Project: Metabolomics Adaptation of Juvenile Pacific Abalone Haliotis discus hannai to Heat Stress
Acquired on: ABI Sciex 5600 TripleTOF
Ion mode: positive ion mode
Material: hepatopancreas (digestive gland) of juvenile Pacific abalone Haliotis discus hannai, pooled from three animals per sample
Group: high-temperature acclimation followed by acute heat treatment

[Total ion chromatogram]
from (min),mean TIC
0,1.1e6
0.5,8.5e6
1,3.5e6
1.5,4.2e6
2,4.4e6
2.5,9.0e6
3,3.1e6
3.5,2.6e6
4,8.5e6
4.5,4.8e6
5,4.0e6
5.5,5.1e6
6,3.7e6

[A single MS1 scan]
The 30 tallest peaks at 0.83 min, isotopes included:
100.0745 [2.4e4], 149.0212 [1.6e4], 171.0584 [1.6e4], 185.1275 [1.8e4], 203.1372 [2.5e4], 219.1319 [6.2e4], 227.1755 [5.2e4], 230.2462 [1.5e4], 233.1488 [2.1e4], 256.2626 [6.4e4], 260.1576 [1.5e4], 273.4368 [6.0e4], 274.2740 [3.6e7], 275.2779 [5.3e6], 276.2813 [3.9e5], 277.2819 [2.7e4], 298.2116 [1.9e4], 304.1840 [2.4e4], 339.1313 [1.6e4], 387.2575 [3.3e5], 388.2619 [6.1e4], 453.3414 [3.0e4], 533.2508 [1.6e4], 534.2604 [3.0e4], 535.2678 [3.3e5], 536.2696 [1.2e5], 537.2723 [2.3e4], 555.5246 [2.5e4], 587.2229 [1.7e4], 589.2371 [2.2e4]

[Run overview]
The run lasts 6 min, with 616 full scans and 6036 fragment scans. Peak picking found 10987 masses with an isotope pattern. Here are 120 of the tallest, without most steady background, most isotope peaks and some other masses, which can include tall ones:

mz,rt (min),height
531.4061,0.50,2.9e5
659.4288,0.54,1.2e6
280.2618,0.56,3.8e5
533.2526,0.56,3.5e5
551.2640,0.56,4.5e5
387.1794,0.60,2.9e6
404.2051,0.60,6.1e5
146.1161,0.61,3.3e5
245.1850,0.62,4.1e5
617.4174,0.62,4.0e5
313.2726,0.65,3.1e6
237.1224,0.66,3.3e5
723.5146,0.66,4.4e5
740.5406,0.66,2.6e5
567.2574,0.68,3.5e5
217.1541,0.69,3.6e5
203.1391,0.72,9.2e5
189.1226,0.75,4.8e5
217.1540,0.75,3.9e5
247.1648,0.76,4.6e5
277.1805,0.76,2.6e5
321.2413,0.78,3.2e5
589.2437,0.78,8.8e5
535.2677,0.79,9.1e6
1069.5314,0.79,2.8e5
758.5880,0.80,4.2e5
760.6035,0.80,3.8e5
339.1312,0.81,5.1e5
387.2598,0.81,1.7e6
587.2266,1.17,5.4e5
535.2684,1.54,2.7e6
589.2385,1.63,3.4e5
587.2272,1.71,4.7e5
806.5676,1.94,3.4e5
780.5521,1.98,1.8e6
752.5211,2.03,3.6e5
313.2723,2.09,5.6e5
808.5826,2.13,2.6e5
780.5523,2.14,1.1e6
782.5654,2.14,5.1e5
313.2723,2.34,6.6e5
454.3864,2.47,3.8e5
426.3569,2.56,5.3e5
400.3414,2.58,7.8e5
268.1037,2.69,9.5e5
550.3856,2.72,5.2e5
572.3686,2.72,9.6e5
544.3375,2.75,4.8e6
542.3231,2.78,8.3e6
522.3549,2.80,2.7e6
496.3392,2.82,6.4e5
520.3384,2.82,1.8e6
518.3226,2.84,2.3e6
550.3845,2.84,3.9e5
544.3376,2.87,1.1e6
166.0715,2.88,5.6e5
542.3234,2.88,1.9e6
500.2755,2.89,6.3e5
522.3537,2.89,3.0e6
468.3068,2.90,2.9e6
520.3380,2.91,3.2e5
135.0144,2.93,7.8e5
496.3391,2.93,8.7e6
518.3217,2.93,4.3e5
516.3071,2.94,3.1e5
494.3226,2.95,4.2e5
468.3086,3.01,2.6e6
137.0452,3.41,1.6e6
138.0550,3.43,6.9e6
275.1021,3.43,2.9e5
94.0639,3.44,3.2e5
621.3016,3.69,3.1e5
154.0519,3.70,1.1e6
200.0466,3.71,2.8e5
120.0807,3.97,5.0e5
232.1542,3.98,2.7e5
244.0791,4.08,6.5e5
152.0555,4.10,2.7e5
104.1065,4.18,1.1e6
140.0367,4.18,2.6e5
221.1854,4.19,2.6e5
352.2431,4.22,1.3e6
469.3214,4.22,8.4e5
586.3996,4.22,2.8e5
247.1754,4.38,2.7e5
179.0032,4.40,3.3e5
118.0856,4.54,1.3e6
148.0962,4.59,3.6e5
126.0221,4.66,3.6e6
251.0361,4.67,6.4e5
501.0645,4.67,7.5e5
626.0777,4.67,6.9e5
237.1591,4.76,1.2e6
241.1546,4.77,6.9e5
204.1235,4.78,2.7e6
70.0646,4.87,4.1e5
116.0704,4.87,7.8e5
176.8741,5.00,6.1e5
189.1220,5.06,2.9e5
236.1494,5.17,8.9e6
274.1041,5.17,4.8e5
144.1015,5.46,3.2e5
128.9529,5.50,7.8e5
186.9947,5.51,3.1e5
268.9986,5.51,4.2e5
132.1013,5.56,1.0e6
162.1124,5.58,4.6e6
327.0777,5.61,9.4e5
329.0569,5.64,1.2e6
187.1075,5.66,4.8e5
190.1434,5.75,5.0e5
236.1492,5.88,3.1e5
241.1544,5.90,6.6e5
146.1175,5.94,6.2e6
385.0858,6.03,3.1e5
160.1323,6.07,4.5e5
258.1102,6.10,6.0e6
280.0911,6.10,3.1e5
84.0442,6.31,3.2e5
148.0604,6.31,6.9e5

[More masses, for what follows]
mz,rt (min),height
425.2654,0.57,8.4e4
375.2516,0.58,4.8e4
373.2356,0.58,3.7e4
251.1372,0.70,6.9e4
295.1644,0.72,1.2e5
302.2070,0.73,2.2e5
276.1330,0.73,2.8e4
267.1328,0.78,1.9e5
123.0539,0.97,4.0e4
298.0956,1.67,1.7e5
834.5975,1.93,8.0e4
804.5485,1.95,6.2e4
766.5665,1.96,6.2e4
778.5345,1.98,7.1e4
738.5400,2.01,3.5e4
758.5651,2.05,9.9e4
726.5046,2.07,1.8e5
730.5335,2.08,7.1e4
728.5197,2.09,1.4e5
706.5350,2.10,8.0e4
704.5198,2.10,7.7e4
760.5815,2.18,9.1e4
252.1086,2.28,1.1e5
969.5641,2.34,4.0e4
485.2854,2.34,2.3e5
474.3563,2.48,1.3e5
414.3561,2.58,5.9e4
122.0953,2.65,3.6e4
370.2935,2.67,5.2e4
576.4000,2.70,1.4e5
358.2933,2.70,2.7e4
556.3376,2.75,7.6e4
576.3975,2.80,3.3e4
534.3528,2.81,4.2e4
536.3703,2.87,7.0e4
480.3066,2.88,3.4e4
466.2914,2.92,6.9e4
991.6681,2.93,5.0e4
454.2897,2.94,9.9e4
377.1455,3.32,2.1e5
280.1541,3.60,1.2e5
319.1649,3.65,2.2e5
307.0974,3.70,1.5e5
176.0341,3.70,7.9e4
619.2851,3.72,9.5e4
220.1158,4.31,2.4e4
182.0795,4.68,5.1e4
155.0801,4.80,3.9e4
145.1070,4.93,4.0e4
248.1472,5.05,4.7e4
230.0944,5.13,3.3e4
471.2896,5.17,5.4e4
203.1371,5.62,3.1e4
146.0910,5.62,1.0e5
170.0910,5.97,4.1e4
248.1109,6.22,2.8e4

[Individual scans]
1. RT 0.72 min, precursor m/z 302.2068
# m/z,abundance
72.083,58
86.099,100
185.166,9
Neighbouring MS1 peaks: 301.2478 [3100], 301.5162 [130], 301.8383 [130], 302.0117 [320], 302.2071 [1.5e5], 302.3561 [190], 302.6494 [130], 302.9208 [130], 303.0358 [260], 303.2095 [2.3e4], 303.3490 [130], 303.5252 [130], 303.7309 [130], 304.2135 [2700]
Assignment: Tentatively Ile-Val-Ala, CCC(C)C(N)C(=O)NC(C(=O)NC(C)C(=O)O)C(C)C or a related isomer (C14H27N3O4, [M+H]+).
Peak formulas, by exact mass:
185.166: C10H21N2O+ loss of C4H7NO3
86.099: C5H12N+
72.083: C4H10N+
Possible structures for C14H27N3O4 [M+H]+ (probability):
0.24 Ile-Val-Ala, CCC(C)C(N)C(=O)NC(C(=O)NC(C)C(=O)O)C(C)C
0.04 Val-Ile-Ala, CCC(C)C(NC(=O)C(N)C(C)C)C(=O)NC(C)C(=O)O
0.03 Leu-Val-Ala, CC(C)CC(N)C(=O)NC(C(=O)NC(C)C(=O)O)C(C)C
0.69 other

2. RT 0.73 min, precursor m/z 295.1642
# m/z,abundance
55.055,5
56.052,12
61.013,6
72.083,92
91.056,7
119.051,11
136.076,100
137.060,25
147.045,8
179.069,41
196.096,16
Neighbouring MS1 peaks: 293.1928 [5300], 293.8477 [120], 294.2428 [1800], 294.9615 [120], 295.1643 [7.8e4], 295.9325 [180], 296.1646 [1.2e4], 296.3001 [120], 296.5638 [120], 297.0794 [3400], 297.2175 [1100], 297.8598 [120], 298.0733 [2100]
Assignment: Tentatively COC(=O)C(Cc1ccc(O)cc1)NC(=O)C(N)C(C)C or a related isomer (C15H22N2O4, [M+H]+). Likely class: Carboxylic acids and derivatives.
Peak formulas, by exact mass:
147.045: C9H7O2+ loss of C6H16N2O2
137.060: C8H9O2+ loss of C7H14N2O2
136.076: C8H10NO+ loss of C7H13NO3
119.051: C8H7O+ loss of C7H16N2O3
91.056: C7H7+
72.083: C4H10N+
55.055: C4H7+

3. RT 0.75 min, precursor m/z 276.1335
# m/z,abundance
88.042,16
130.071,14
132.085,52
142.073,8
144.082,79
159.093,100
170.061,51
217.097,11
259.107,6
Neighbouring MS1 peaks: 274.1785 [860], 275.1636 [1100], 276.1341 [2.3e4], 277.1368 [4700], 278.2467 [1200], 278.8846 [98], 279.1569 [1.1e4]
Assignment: Tentatively tryptophylalanine, CC(NC(=O)C(N)Cc1c[nH]c2ccccc12)C(=O)O or a related isomer (C14H17N3O3, [M+H]+). Likely class: Carboxylic acids and derivatives.
Peak formulas, by exact mass:
259.107: C14H15N2O3+ loss of NH3
217.097: C12H13N2O2+ loss of C2H5NO
170.061: C11H8NO+ loss of C3H10N2O2
159.093: C10H11N2+ loss of C4H7NO3
144.082: C10H10N+ loss of C4H8N2O3

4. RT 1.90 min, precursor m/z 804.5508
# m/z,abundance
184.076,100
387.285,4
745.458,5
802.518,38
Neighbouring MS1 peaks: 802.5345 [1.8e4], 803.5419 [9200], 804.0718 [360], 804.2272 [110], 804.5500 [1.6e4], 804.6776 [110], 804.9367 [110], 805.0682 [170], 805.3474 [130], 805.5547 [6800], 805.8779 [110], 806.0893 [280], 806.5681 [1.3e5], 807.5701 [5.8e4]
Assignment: [M+H]+ of PC 38:7, C46H78NO8P (rule-based lipid annotation). Sum composition; the individual chains are not resolved.

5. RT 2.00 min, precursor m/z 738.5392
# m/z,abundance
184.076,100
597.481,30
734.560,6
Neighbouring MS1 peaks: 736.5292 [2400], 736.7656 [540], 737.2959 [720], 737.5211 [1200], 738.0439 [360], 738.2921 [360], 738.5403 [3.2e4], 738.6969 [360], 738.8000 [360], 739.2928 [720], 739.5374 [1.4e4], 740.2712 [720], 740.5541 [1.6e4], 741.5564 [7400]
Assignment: [M+H]+ of PC O-34:5, C42H76NO7P (rule-based lipid annotation).

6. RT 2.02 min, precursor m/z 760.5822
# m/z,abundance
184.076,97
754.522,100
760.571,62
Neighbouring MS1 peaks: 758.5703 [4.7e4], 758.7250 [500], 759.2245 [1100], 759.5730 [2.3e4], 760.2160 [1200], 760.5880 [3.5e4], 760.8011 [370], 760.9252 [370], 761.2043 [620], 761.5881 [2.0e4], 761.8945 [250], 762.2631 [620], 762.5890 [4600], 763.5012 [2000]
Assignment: Fragments are those of a phosphatidylcholine. Mass fits PC 34:1, C42H82NO8P, as [M+H]+.

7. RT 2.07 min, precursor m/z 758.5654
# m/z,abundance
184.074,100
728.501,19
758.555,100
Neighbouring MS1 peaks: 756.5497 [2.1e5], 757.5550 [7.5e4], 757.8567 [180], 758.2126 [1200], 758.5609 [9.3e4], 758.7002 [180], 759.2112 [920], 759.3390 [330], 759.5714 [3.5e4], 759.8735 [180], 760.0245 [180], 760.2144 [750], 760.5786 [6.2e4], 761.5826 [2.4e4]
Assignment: Fragments are those of a phosphatidylcholine. Mass fits PC 34:2, C42H80NO8P, as [M+H]+.
Peak formulas, by exact mass:
184.074: C5H15NO4P+

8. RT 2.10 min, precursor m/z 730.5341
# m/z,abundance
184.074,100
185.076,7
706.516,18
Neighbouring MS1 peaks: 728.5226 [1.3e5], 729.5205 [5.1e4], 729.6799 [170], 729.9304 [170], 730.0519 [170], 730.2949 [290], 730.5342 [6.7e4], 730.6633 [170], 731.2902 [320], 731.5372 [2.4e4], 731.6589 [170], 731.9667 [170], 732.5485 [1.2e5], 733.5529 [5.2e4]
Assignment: Lipid: PC 32:2 (C40H76NO8P, [M+H]+).
Peak formulas, by exact mass:
184.074: C5H15NO4P+

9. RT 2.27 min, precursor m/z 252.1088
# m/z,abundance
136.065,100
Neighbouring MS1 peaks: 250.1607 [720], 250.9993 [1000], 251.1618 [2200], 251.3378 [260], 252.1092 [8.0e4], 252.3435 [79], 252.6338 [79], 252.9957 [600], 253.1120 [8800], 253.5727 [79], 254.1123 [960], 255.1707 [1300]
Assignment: C10H13N5O3, seen as [M+H]+. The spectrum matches Deoxyadenosine, Nc1ncnc2c1ncn2C1CC(O)C(CO)O1 (MSI level 2). Alternative with the same formula: 5'-deoxyadenosine (CC1OC(n2cnc3c(N)ncnc32)C(O)C1O). Belongs to Purine nucleosides.

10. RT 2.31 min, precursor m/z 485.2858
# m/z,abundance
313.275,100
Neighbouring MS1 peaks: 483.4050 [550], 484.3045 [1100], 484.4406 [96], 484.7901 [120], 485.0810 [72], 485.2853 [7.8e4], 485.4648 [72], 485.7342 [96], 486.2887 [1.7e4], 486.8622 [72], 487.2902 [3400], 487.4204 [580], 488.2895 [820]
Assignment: C22H45O9P, [M+H]+: LPG 16:0 or an isomer (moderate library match). (lysophosphatidylglycerol).
Peak formulas, by exact mass:
313.275: C19H37O3+ loss of C3H9O6P

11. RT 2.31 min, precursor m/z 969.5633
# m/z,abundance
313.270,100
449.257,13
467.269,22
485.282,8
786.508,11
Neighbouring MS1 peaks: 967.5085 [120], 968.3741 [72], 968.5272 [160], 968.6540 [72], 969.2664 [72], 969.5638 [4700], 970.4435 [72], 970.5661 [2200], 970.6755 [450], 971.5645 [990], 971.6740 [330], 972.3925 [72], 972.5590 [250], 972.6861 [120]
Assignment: Appears at about the same time as scan 10, and the two masses fit one molecule, C22H45O9P, as [M+H]+ there and [2M+H]+ here. A weak lead: LPG 16:0, C22H45O9P, [2M+H]+. This ion alone may not settle the call.

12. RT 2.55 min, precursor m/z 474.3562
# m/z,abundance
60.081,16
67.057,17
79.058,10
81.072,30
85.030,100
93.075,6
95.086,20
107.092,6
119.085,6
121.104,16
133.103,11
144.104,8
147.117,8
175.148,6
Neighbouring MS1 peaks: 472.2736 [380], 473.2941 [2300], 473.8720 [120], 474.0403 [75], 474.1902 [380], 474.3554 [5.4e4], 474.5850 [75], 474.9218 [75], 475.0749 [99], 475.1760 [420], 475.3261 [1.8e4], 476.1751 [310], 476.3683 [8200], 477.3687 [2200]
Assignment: [M+H]+ of CAR 22:5, C29H47NO4 (rule-based lipid annotation).
Peak formulas, by exact mass:
147.117: C11H15+
144.104: C7H14NO2+
133.103: C10H13+
121.104: C9H13+
95.086: C7H11+
85.030: C4H5O2+
81.072: C6H9+
60.081: C3H10N+

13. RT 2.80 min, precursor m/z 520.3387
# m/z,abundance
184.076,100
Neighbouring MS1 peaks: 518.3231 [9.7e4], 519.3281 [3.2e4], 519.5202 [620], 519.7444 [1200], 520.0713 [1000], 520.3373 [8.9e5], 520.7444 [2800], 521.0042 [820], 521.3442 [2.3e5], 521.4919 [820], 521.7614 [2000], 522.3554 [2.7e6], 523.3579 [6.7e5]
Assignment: Probably LPC 18:2, C26H50NO7P, as [M+H]+.

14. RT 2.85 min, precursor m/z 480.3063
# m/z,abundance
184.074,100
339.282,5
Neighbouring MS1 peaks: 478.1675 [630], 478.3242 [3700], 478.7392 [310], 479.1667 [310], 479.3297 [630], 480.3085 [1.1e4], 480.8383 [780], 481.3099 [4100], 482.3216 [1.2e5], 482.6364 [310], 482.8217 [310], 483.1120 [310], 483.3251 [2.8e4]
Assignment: C23H46NO7P, [M+H]+: LPC 15:1 or an isomer (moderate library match). Belongs to lysophosphatidylcholine.
Peak formulas, by exact mass:
184.074: C5H15NO4P+

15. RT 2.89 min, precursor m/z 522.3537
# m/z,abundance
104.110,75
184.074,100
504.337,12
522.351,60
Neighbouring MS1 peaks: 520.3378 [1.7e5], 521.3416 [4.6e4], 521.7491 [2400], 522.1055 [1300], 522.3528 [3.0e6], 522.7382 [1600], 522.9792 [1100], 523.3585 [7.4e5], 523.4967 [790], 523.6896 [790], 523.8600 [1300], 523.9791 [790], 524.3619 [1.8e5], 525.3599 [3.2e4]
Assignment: Lipid LPC 18:1 (C26H52NO7P, [M+H]+), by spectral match. Belongs to lysophosphatidylcholine.
Peak formulas, by exact mass:
184.074: C5H15NO4P+

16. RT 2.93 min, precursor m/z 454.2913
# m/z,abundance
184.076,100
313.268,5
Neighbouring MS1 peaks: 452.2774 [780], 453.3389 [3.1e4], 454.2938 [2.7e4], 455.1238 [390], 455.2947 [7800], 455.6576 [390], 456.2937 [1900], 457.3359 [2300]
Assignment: A weak lead: LPC 13:0 or its isomer PC O-13:0, C21H44NO7P, [M+H]+.

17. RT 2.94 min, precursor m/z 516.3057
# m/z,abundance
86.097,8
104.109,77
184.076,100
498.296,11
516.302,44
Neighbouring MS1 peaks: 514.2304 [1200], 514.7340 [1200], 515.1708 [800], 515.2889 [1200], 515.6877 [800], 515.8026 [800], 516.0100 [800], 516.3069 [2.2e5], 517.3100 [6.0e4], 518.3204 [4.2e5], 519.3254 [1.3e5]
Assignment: A weak lead: LPC 18:4, C26H46NO7P, [M+H]+.
Peak formulas, by exact mass:
104.109: C5H14NO+
86.097: C5H12N+

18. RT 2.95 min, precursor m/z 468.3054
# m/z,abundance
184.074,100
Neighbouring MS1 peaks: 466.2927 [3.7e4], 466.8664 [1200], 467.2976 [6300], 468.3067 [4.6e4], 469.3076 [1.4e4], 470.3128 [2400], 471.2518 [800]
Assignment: [M+H]+ of LPC 14:0, C22H46NO7P (rule-based lipid annotation). Branching and the place of the chain on the backbone are not determined.
Peak formulas, by exact mass:
184.074: C5H15NO4P+

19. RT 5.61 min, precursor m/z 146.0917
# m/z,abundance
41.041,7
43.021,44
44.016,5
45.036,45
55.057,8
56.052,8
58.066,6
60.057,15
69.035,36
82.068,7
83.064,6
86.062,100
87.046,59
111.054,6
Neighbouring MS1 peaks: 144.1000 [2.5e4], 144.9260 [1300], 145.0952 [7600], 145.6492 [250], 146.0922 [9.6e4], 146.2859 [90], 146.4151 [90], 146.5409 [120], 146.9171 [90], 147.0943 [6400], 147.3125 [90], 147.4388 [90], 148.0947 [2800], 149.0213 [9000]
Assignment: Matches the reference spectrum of 4-guanidinobutanoic acid. Formula C5H11N3O2, ion [M+H]+, structure N=C(N)NCCCC(=O)O. Class: Carboxylic acids and derivatives.
Peak formulas, by exact mass:
86.062: C4H8NO+ loss of CH4N2O
69.035: C4H5O+ loss of CH7N3O

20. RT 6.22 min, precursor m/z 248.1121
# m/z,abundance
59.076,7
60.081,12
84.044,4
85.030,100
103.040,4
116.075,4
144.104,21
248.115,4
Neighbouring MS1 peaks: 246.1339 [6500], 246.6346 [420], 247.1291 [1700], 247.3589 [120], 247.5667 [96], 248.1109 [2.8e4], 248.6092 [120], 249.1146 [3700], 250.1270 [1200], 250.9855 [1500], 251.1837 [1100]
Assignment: CAR 3:1;O2, C10H17NO6, [M+H]+; acylcarnitine by its class-specific fragments.
Peak formulas, by exact mass:
248.115: C10H18NO6+ precursor
144.104: C7H14NO2+ loss of C3H4O4
103.040: C4H7O3+ loss of C6H11NO3
85.030: C4H5O2+ loss of C6H13NO4
84.044: C4H6NO+ loss of C6H12O5
60.081: C3H10N+ loss of C7H8O6

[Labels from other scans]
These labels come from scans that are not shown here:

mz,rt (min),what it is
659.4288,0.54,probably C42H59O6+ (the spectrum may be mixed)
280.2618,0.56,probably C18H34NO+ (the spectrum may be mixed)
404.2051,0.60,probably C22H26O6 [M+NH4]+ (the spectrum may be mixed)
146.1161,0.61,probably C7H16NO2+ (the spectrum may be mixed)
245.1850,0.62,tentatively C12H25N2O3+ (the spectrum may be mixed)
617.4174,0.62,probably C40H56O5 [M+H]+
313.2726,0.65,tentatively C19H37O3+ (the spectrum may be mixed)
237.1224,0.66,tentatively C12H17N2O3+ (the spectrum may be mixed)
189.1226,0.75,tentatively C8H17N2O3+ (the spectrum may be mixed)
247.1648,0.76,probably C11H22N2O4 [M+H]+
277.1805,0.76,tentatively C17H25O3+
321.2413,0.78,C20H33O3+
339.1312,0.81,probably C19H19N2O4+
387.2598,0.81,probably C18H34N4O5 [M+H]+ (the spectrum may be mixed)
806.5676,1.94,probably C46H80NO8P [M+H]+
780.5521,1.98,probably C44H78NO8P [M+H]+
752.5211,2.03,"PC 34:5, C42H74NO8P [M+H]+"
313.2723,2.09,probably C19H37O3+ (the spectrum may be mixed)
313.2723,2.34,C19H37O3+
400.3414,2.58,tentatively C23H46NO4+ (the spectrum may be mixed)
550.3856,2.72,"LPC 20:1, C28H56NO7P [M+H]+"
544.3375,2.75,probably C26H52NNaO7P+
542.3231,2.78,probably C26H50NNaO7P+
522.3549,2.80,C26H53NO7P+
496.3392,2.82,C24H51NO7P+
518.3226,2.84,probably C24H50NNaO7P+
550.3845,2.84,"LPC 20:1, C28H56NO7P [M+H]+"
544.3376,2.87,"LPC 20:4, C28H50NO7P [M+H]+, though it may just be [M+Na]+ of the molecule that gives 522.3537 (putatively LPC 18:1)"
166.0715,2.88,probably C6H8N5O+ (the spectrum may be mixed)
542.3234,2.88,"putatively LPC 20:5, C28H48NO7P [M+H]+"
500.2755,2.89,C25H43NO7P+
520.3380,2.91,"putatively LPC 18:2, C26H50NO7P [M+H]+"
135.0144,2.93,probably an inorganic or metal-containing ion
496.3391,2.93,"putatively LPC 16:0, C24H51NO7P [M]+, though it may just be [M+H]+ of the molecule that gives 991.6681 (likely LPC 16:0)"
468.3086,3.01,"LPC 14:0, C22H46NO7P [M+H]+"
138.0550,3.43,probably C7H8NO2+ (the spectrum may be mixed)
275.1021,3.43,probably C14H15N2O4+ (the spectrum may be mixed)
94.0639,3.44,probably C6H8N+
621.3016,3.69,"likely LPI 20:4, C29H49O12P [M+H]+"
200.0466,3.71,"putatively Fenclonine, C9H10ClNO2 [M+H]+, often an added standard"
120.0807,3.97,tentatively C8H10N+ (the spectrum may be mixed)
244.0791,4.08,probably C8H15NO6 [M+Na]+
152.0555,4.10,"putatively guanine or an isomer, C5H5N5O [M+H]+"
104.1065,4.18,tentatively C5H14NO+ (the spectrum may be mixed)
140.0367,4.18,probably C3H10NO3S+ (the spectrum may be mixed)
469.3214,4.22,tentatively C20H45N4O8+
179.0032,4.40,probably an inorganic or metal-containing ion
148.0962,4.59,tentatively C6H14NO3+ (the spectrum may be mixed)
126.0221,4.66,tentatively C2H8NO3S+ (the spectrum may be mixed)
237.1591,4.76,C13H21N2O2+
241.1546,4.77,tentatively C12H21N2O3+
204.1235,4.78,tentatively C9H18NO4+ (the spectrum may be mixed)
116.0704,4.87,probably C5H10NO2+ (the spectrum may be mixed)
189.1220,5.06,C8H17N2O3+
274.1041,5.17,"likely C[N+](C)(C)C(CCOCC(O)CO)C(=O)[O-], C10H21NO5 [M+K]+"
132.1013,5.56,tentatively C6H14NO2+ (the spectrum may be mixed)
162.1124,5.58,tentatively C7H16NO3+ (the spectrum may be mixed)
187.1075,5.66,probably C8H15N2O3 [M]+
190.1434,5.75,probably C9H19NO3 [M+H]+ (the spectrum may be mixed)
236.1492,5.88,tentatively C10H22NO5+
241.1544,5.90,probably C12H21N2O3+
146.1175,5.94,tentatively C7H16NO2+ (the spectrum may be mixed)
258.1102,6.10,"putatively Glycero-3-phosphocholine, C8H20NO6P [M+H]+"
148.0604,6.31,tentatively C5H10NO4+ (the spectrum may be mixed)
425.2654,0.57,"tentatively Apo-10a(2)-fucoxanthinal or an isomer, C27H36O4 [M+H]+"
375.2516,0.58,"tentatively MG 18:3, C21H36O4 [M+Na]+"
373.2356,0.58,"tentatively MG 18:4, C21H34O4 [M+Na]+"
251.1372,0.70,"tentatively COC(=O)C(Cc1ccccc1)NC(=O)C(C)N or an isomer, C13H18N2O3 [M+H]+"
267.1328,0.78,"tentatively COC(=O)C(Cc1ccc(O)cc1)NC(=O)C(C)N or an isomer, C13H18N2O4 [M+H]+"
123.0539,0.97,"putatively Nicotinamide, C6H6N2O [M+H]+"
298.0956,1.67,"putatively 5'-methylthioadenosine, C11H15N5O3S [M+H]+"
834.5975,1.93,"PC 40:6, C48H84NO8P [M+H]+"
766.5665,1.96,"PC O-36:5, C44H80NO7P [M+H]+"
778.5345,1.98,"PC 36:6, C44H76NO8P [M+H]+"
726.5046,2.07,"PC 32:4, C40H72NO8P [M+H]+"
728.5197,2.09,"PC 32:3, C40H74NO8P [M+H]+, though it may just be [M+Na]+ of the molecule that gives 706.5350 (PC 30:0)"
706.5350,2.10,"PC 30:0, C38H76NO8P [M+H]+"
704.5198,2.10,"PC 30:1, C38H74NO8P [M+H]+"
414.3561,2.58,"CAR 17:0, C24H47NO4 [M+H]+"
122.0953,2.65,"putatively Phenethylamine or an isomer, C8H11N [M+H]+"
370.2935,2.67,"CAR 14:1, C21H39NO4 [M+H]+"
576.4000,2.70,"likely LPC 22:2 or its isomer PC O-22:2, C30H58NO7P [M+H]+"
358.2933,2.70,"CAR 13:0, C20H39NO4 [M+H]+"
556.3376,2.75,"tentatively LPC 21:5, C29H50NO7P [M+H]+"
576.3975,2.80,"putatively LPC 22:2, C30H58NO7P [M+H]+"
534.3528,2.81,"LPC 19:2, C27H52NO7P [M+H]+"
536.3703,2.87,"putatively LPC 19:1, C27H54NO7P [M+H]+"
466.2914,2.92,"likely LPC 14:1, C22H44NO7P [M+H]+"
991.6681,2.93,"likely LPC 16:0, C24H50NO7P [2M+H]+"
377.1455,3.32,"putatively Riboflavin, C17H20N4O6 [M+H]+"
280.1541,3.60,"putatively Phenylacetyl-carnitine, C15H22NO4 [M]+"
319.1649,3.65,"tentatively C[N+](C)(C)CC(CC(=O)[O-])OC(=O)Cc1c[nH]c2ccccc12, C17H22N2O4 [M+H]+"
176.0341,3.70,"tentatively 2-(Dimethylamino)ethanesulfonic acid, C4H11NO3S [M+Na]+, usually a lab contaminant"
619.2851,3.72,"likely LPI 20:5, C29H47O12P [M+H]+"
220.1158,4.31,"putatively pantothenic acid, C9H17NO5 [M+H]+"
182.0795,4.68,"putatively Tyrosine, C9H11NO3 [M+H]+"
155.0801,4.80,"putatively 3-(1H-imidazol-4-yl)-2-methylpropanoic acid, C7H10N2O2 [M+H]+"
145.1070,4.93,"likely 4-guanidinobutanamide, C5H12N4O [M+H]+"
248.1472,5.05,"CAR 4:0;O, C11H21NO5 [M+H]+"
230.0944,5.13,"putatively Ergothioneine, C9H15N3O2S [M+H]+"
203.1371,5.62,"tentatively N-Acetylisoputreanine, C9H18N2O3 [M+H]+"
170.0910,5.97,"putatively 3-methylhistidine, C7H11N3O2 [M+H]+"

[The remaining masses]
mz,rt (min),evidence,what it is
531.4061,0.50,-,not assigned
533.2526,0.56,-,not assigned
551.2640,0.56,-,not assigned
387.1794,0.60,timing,probably [M+H]+ of the molecule that gives 404.2051 (C22H26O6)
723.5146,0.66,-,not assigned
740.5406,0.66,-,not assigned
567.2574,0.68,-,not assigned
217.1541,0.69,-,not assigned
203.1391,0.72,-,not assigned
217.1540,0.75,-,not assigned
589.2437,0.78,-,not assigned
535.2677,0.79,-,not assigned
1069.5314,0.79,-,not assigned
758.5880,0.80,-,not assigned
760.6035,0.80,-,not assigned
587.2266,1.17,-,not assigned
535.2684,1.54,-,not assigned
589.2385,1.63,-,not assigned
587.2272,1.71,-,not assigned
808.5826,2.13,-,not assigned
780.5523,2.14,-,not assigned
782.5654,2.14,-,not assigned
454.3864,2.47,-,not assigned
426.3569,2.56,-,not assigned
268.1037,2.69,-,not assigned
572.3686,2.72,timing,probably [M+Na]+ of the molecule that gives 550.3856 (LPC 20:1)
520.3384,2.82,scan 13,"likely LPC 18:2, C26H50NO7P [M+H]+"
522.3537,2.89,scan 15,"putatively LPC 18:1, C26H52NO7P [M+H]+"
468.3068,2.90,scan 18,"LPC 14:0, C22H46NO7P [M+H]+"
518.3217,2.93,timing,probably [M+Na]+ of the molecule that gives 991.6681 (likely LPC 16:0)
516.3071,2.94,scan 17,"tentatively LPC 18:4, C26H46NO7P [M+H]+"
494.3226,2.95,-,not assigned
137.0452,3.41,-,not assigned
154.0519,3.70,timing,"probably [M+H]+ of the molecule that gives 176.0341 (tentatively 2-(Dimethylamino)ethanesulfonic acid), usually a lab contaminant"
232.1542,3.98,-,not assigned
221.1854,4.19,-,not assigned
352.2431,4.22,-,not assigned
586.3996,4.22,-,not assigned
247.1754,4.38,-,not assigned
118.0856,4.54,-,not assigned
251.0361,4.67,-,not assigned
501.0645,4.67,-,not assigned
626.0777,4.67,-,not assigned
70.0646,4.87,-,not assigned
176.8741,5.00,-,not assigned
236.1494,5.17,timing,probably [M+H]+ of the molecule that gives 274.1041 (likely C[N+](C)(C)C(CCOCC(O)CO)C(=O)[O-])
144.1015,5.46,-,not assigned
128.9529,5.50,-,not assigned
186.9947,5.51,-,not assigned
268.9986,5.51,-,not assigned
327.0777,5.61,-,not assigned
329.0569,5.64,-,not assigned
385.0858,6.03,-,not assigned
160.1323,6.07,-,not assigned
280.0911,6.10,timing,probably [M+Na]+ of the molecule that gives 258.1102 (putatively Glycero-3-phosphocholine)
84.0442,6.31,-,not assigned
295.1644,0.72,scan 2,"tentatively COC(=O)C(Cc1ccc(O)cc1)NC(=O)C(N)C(C)C or an isomer, C15H22N2O4 [M+H]+"
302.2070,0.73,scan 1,"tentatively Ile-Val-Ala or an isomer, C14H27N3O4 [M+H]+"
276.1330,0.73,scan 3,"tentatively tryptophylalanine or an isomer, C14H17N3O3 [M+H]+"
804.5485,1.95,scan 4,"PC 38:7, C46H78NO8P [M+H]+"
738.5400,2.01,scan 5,"PC O-34:5, C42H76NO7P [M+H]+"
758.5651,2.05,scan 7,"PC 34:2, C42H80NO8P [M+H]+"
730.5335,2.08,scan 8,"PC 32:2, C40H76NO8P [M+H]+"
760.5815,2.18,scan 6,"PC 34:1, C42H82NO8P [M+H]+"
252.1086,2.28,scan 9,"putatively Deoxyadenosine or an isomer, C10H13N5O3 [M+H]+"
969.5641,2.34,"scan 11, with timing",probably [2M+H]+ of the molecule that gives 485.2854 (tentatively LPG 16:0 or an isomer)
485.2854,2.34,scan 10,"tentatively LPG 16:0 or an isomer, C22H45O9P [M+H]+"
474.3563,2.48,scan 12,"CAR 22:5, C29H47NO4 [M+H]+"
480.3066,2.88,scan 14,"tentatively LPC 15:1 or an isomer, C23H46NO7P [M+H]+"
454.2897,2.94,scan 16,"tentatively LPC 13:0 or its isomer PC O-13:0, C21H44NO7P [M+H]+"
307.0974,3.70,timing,"probably [2M+H]+ of the molecule that gives 176.0341 (tentatively 2-(Dimethylamino)ethanesulfonic acid), usually a lab contaminant"
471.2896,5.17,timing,probably [2M+H]+ of the molecule that gives 274.1041 (likely C[N+](C)(C)C(CCOCC(O)CO)C(=O)[O-])
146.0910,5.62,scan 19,"putatively 4-guanidinobutanoic acid, C5H11N3O2 [M+H]+"
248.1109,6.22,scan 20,"CAR 3:1;O2, C10H17NO6 [M+H]+"

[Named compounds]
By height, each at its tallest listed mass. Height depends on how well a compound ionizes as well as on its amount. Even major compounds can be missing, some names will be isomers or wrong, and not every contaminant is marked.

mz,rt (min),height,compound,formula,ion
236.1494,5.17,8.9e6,likely C[N+](C)(C)C(CCOCC(O)CO)C(=O)[O-],C10H21NO5,probably [M+H]+
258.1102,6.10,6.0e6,putatively Glycero-3-phosphocholine,C8H20NO6P,[M+H]+
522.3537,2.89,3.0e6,putatively LPC 18:1,C26H52NO7P,[M+H]+
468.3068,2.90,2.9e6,LPC 14:0,C22H46NO7P,[M+H]+
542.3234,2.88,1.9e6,putatively LPC 20:5,C28H48NO7P,[M+H]+
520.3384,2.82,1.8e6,likely LPC 18:2,C26H50NO7P,[M+H]+
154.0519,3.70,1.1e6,"tentatively 2-(Dimethylamino)ethanesulfonic acid, usually a lab contaminant",C4H11NO3S,probably [M+H]+
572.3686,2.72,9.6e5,LPC 20:1,C28H56NO7P,probably [M+Na]+
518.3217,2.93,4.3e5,likely LPC 16:0,C24H50NO7P,probably [M+Na]+
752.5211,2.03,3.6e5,PC 34:5,C42H74NO8P,[M+H]+
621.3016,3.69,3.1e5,likely LPI 20:4,C29H49O12P,[M+H]+
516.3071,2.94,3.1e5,tentatively LPC 18:4,C26H46NO7P,[M+H]+
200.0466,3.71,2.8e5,"putatively Fenclonine, often an added standard",C9H10ClNO2,[M+H]+
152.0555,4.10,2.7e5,putatively guanine or an isomer,C5H5N5O,[M+H]+
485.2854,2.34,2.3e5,tentatively LPG 16:0 or an isomer,C22H45O9P,[M+H]+
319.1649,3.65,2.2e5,tentatively C[N+](C)(C)CC(CC(=O)[O-])OC(=O)Cc1c[nH]c2ccccc12,C17H22N2O4,[M+H]+
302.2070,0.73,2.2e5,tentatively Ile-Val-Ala or an isomer,C14H27N3O4,[M+H]+
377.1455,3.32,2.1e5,putatively Riboflavin,C17H20N4O6,[M+H]+
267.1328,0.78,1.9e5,tentatively COC(=O)C(Cc1ccc(O)cc1)NC(=O)C(C)N or an isomer,C13H18N2O4,[M+H]+
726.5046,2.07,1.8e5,PC 32:4,C40H72NO8P,[M+H]+
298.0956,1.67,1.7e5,putatively 5'-methylthioadenosine,C11H15N5O3S,[M+H]+
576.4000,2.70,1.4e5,likely LPC 22:2 or its isomer PC O-22:2,C30H58NO7P,[M+H]+
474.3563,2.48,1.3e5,CAR 22:5,C29H47NO4,[M+H]+
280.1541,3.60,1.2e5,putatively Phenylacetyl-carnitine,C15H22NO4,[M]+
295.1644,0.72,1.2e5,tentatively COC(=O)C(Cc1ccc(O)cc1)NC(=O)C(N)C(C)C or an isomer,C15H22N2O4,[M+H]+
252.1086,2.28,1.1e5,putatively Deoxyadenosine or an isomer,C10H13N5O3,[M+H]+
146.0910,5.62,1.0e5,putatively 4-guanidinobutanoic acid,C5H11N3O2,[M+H]+
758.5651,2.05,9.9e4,PC 34:2,C42H80NO8P,[M+H]+
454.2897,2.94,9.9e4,tentatively LPC 13:0 or its isomer PC O-13:0,C21H44NO7P,[M+H]+
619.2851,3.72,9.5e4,likely LPI 20:5,C29H47O12P,[M+H]+
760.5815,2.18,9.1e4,PC 34:1,C42H82NO8P,[M+H]+
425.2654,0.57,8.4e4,tentatively Apo-10a(2)-fucoxanthinal or an isomer,C27H36O4,[M+H]+
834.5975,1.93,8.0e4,PC 40:6,C48H84NO8P,[M+H]+
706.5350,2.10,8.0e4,PC 30:0,C38H76NO8P,[M+H]+
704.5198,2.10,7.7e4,PC 30:1,C38H74NO8P,[M+H]+
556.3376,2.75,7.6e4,tentatively LPC 21:5,C29H50NO7P,[M+H]+
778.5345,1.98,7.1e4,PC 36:6,C44H76NO8P,[M+H]+
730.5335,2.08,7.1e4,PC 32:2,C40H76NO8P,[M+H]+
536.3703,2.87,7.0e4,putatively LPC 19:1,C27H54NO7P,[M+H]+
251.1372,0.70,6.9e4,tentatively COC(=O)C(Cc1ccccc1)NC(=O)C(C)N or an isomer,C13H18N2O3,[M+H]+
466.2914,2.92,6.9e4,likely LPC 14:1,C22H44NO7P,[M+H]+
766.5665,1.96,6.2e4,PC O-36:5,C44H80NO7P,[M+H]+
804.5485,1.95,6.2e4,PC 38:7,C46H78NO8P,[M+H]+
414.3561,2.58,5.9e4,CAR 17:0,C24H47NO4,[M+H]+
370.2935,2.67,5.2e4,CAR 14:1,C21H39NO4,[M+H]+
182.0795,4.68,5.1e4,putatively Tyrosine,C9H11NO3,[M+H]+
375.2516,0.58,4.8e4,tentatively MG 18:3,C21H36O4,[M+Na]+
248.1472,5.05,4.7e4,CAR 4:0;O,C11H21NO5,[M+H]+
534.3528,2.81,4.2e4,LPC 19:2,C27H52NO7P,[M+H]+
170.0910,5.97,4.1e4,putatively 3-methylhistidine,C7H11N3O2,[M+H]+
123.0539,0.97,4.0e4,putatively Nicotinamide,C6H6N2O,[M+H]+
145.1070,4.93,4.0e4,likely 4-guanidinobutanamide,C5H12N4O,[M+H]+
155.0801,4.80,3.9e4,putatively 3-(1H-imidazol-4-yl)-2-methylpropanoic acid,C7H10N2O2,[M+H]+
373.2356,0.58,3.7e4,tentatively MG 18:4,C21H34O4,[M+Na]+
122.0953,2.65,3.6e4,putatively Phenethylamine or an isomer,C8H11N,[M+H]+
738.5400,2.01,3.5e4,PC O-34:5,C42H76NO7P,[M+H]+
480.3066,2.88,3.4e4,tentatively LPC 15:1 or an isomer,C23H46NO7P,[M+H]+
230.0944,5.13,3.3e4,putatively Ergothioneine,C9H15N3O2S,[M+H]+
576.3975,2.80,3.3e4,putatively LPC 22:2,C30H58NO7P,[M+H]+
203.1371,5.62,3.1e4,tentatively N-Acetylisoputreanine,C9H18N2O3,[M+H]+
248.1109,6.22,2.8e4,CAR 3:1;O2,C10H17NO6,[M+H]+
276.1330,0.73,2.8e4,tentatively tryptophylalanine or an isomer,C14H17N3O3,[M+H]+
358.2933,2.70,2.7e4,CAR 13:0,C20H39NO4,[M+H]+
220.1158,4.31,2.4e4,putatively pantothenic acid,C9H17NO5,[M+H]+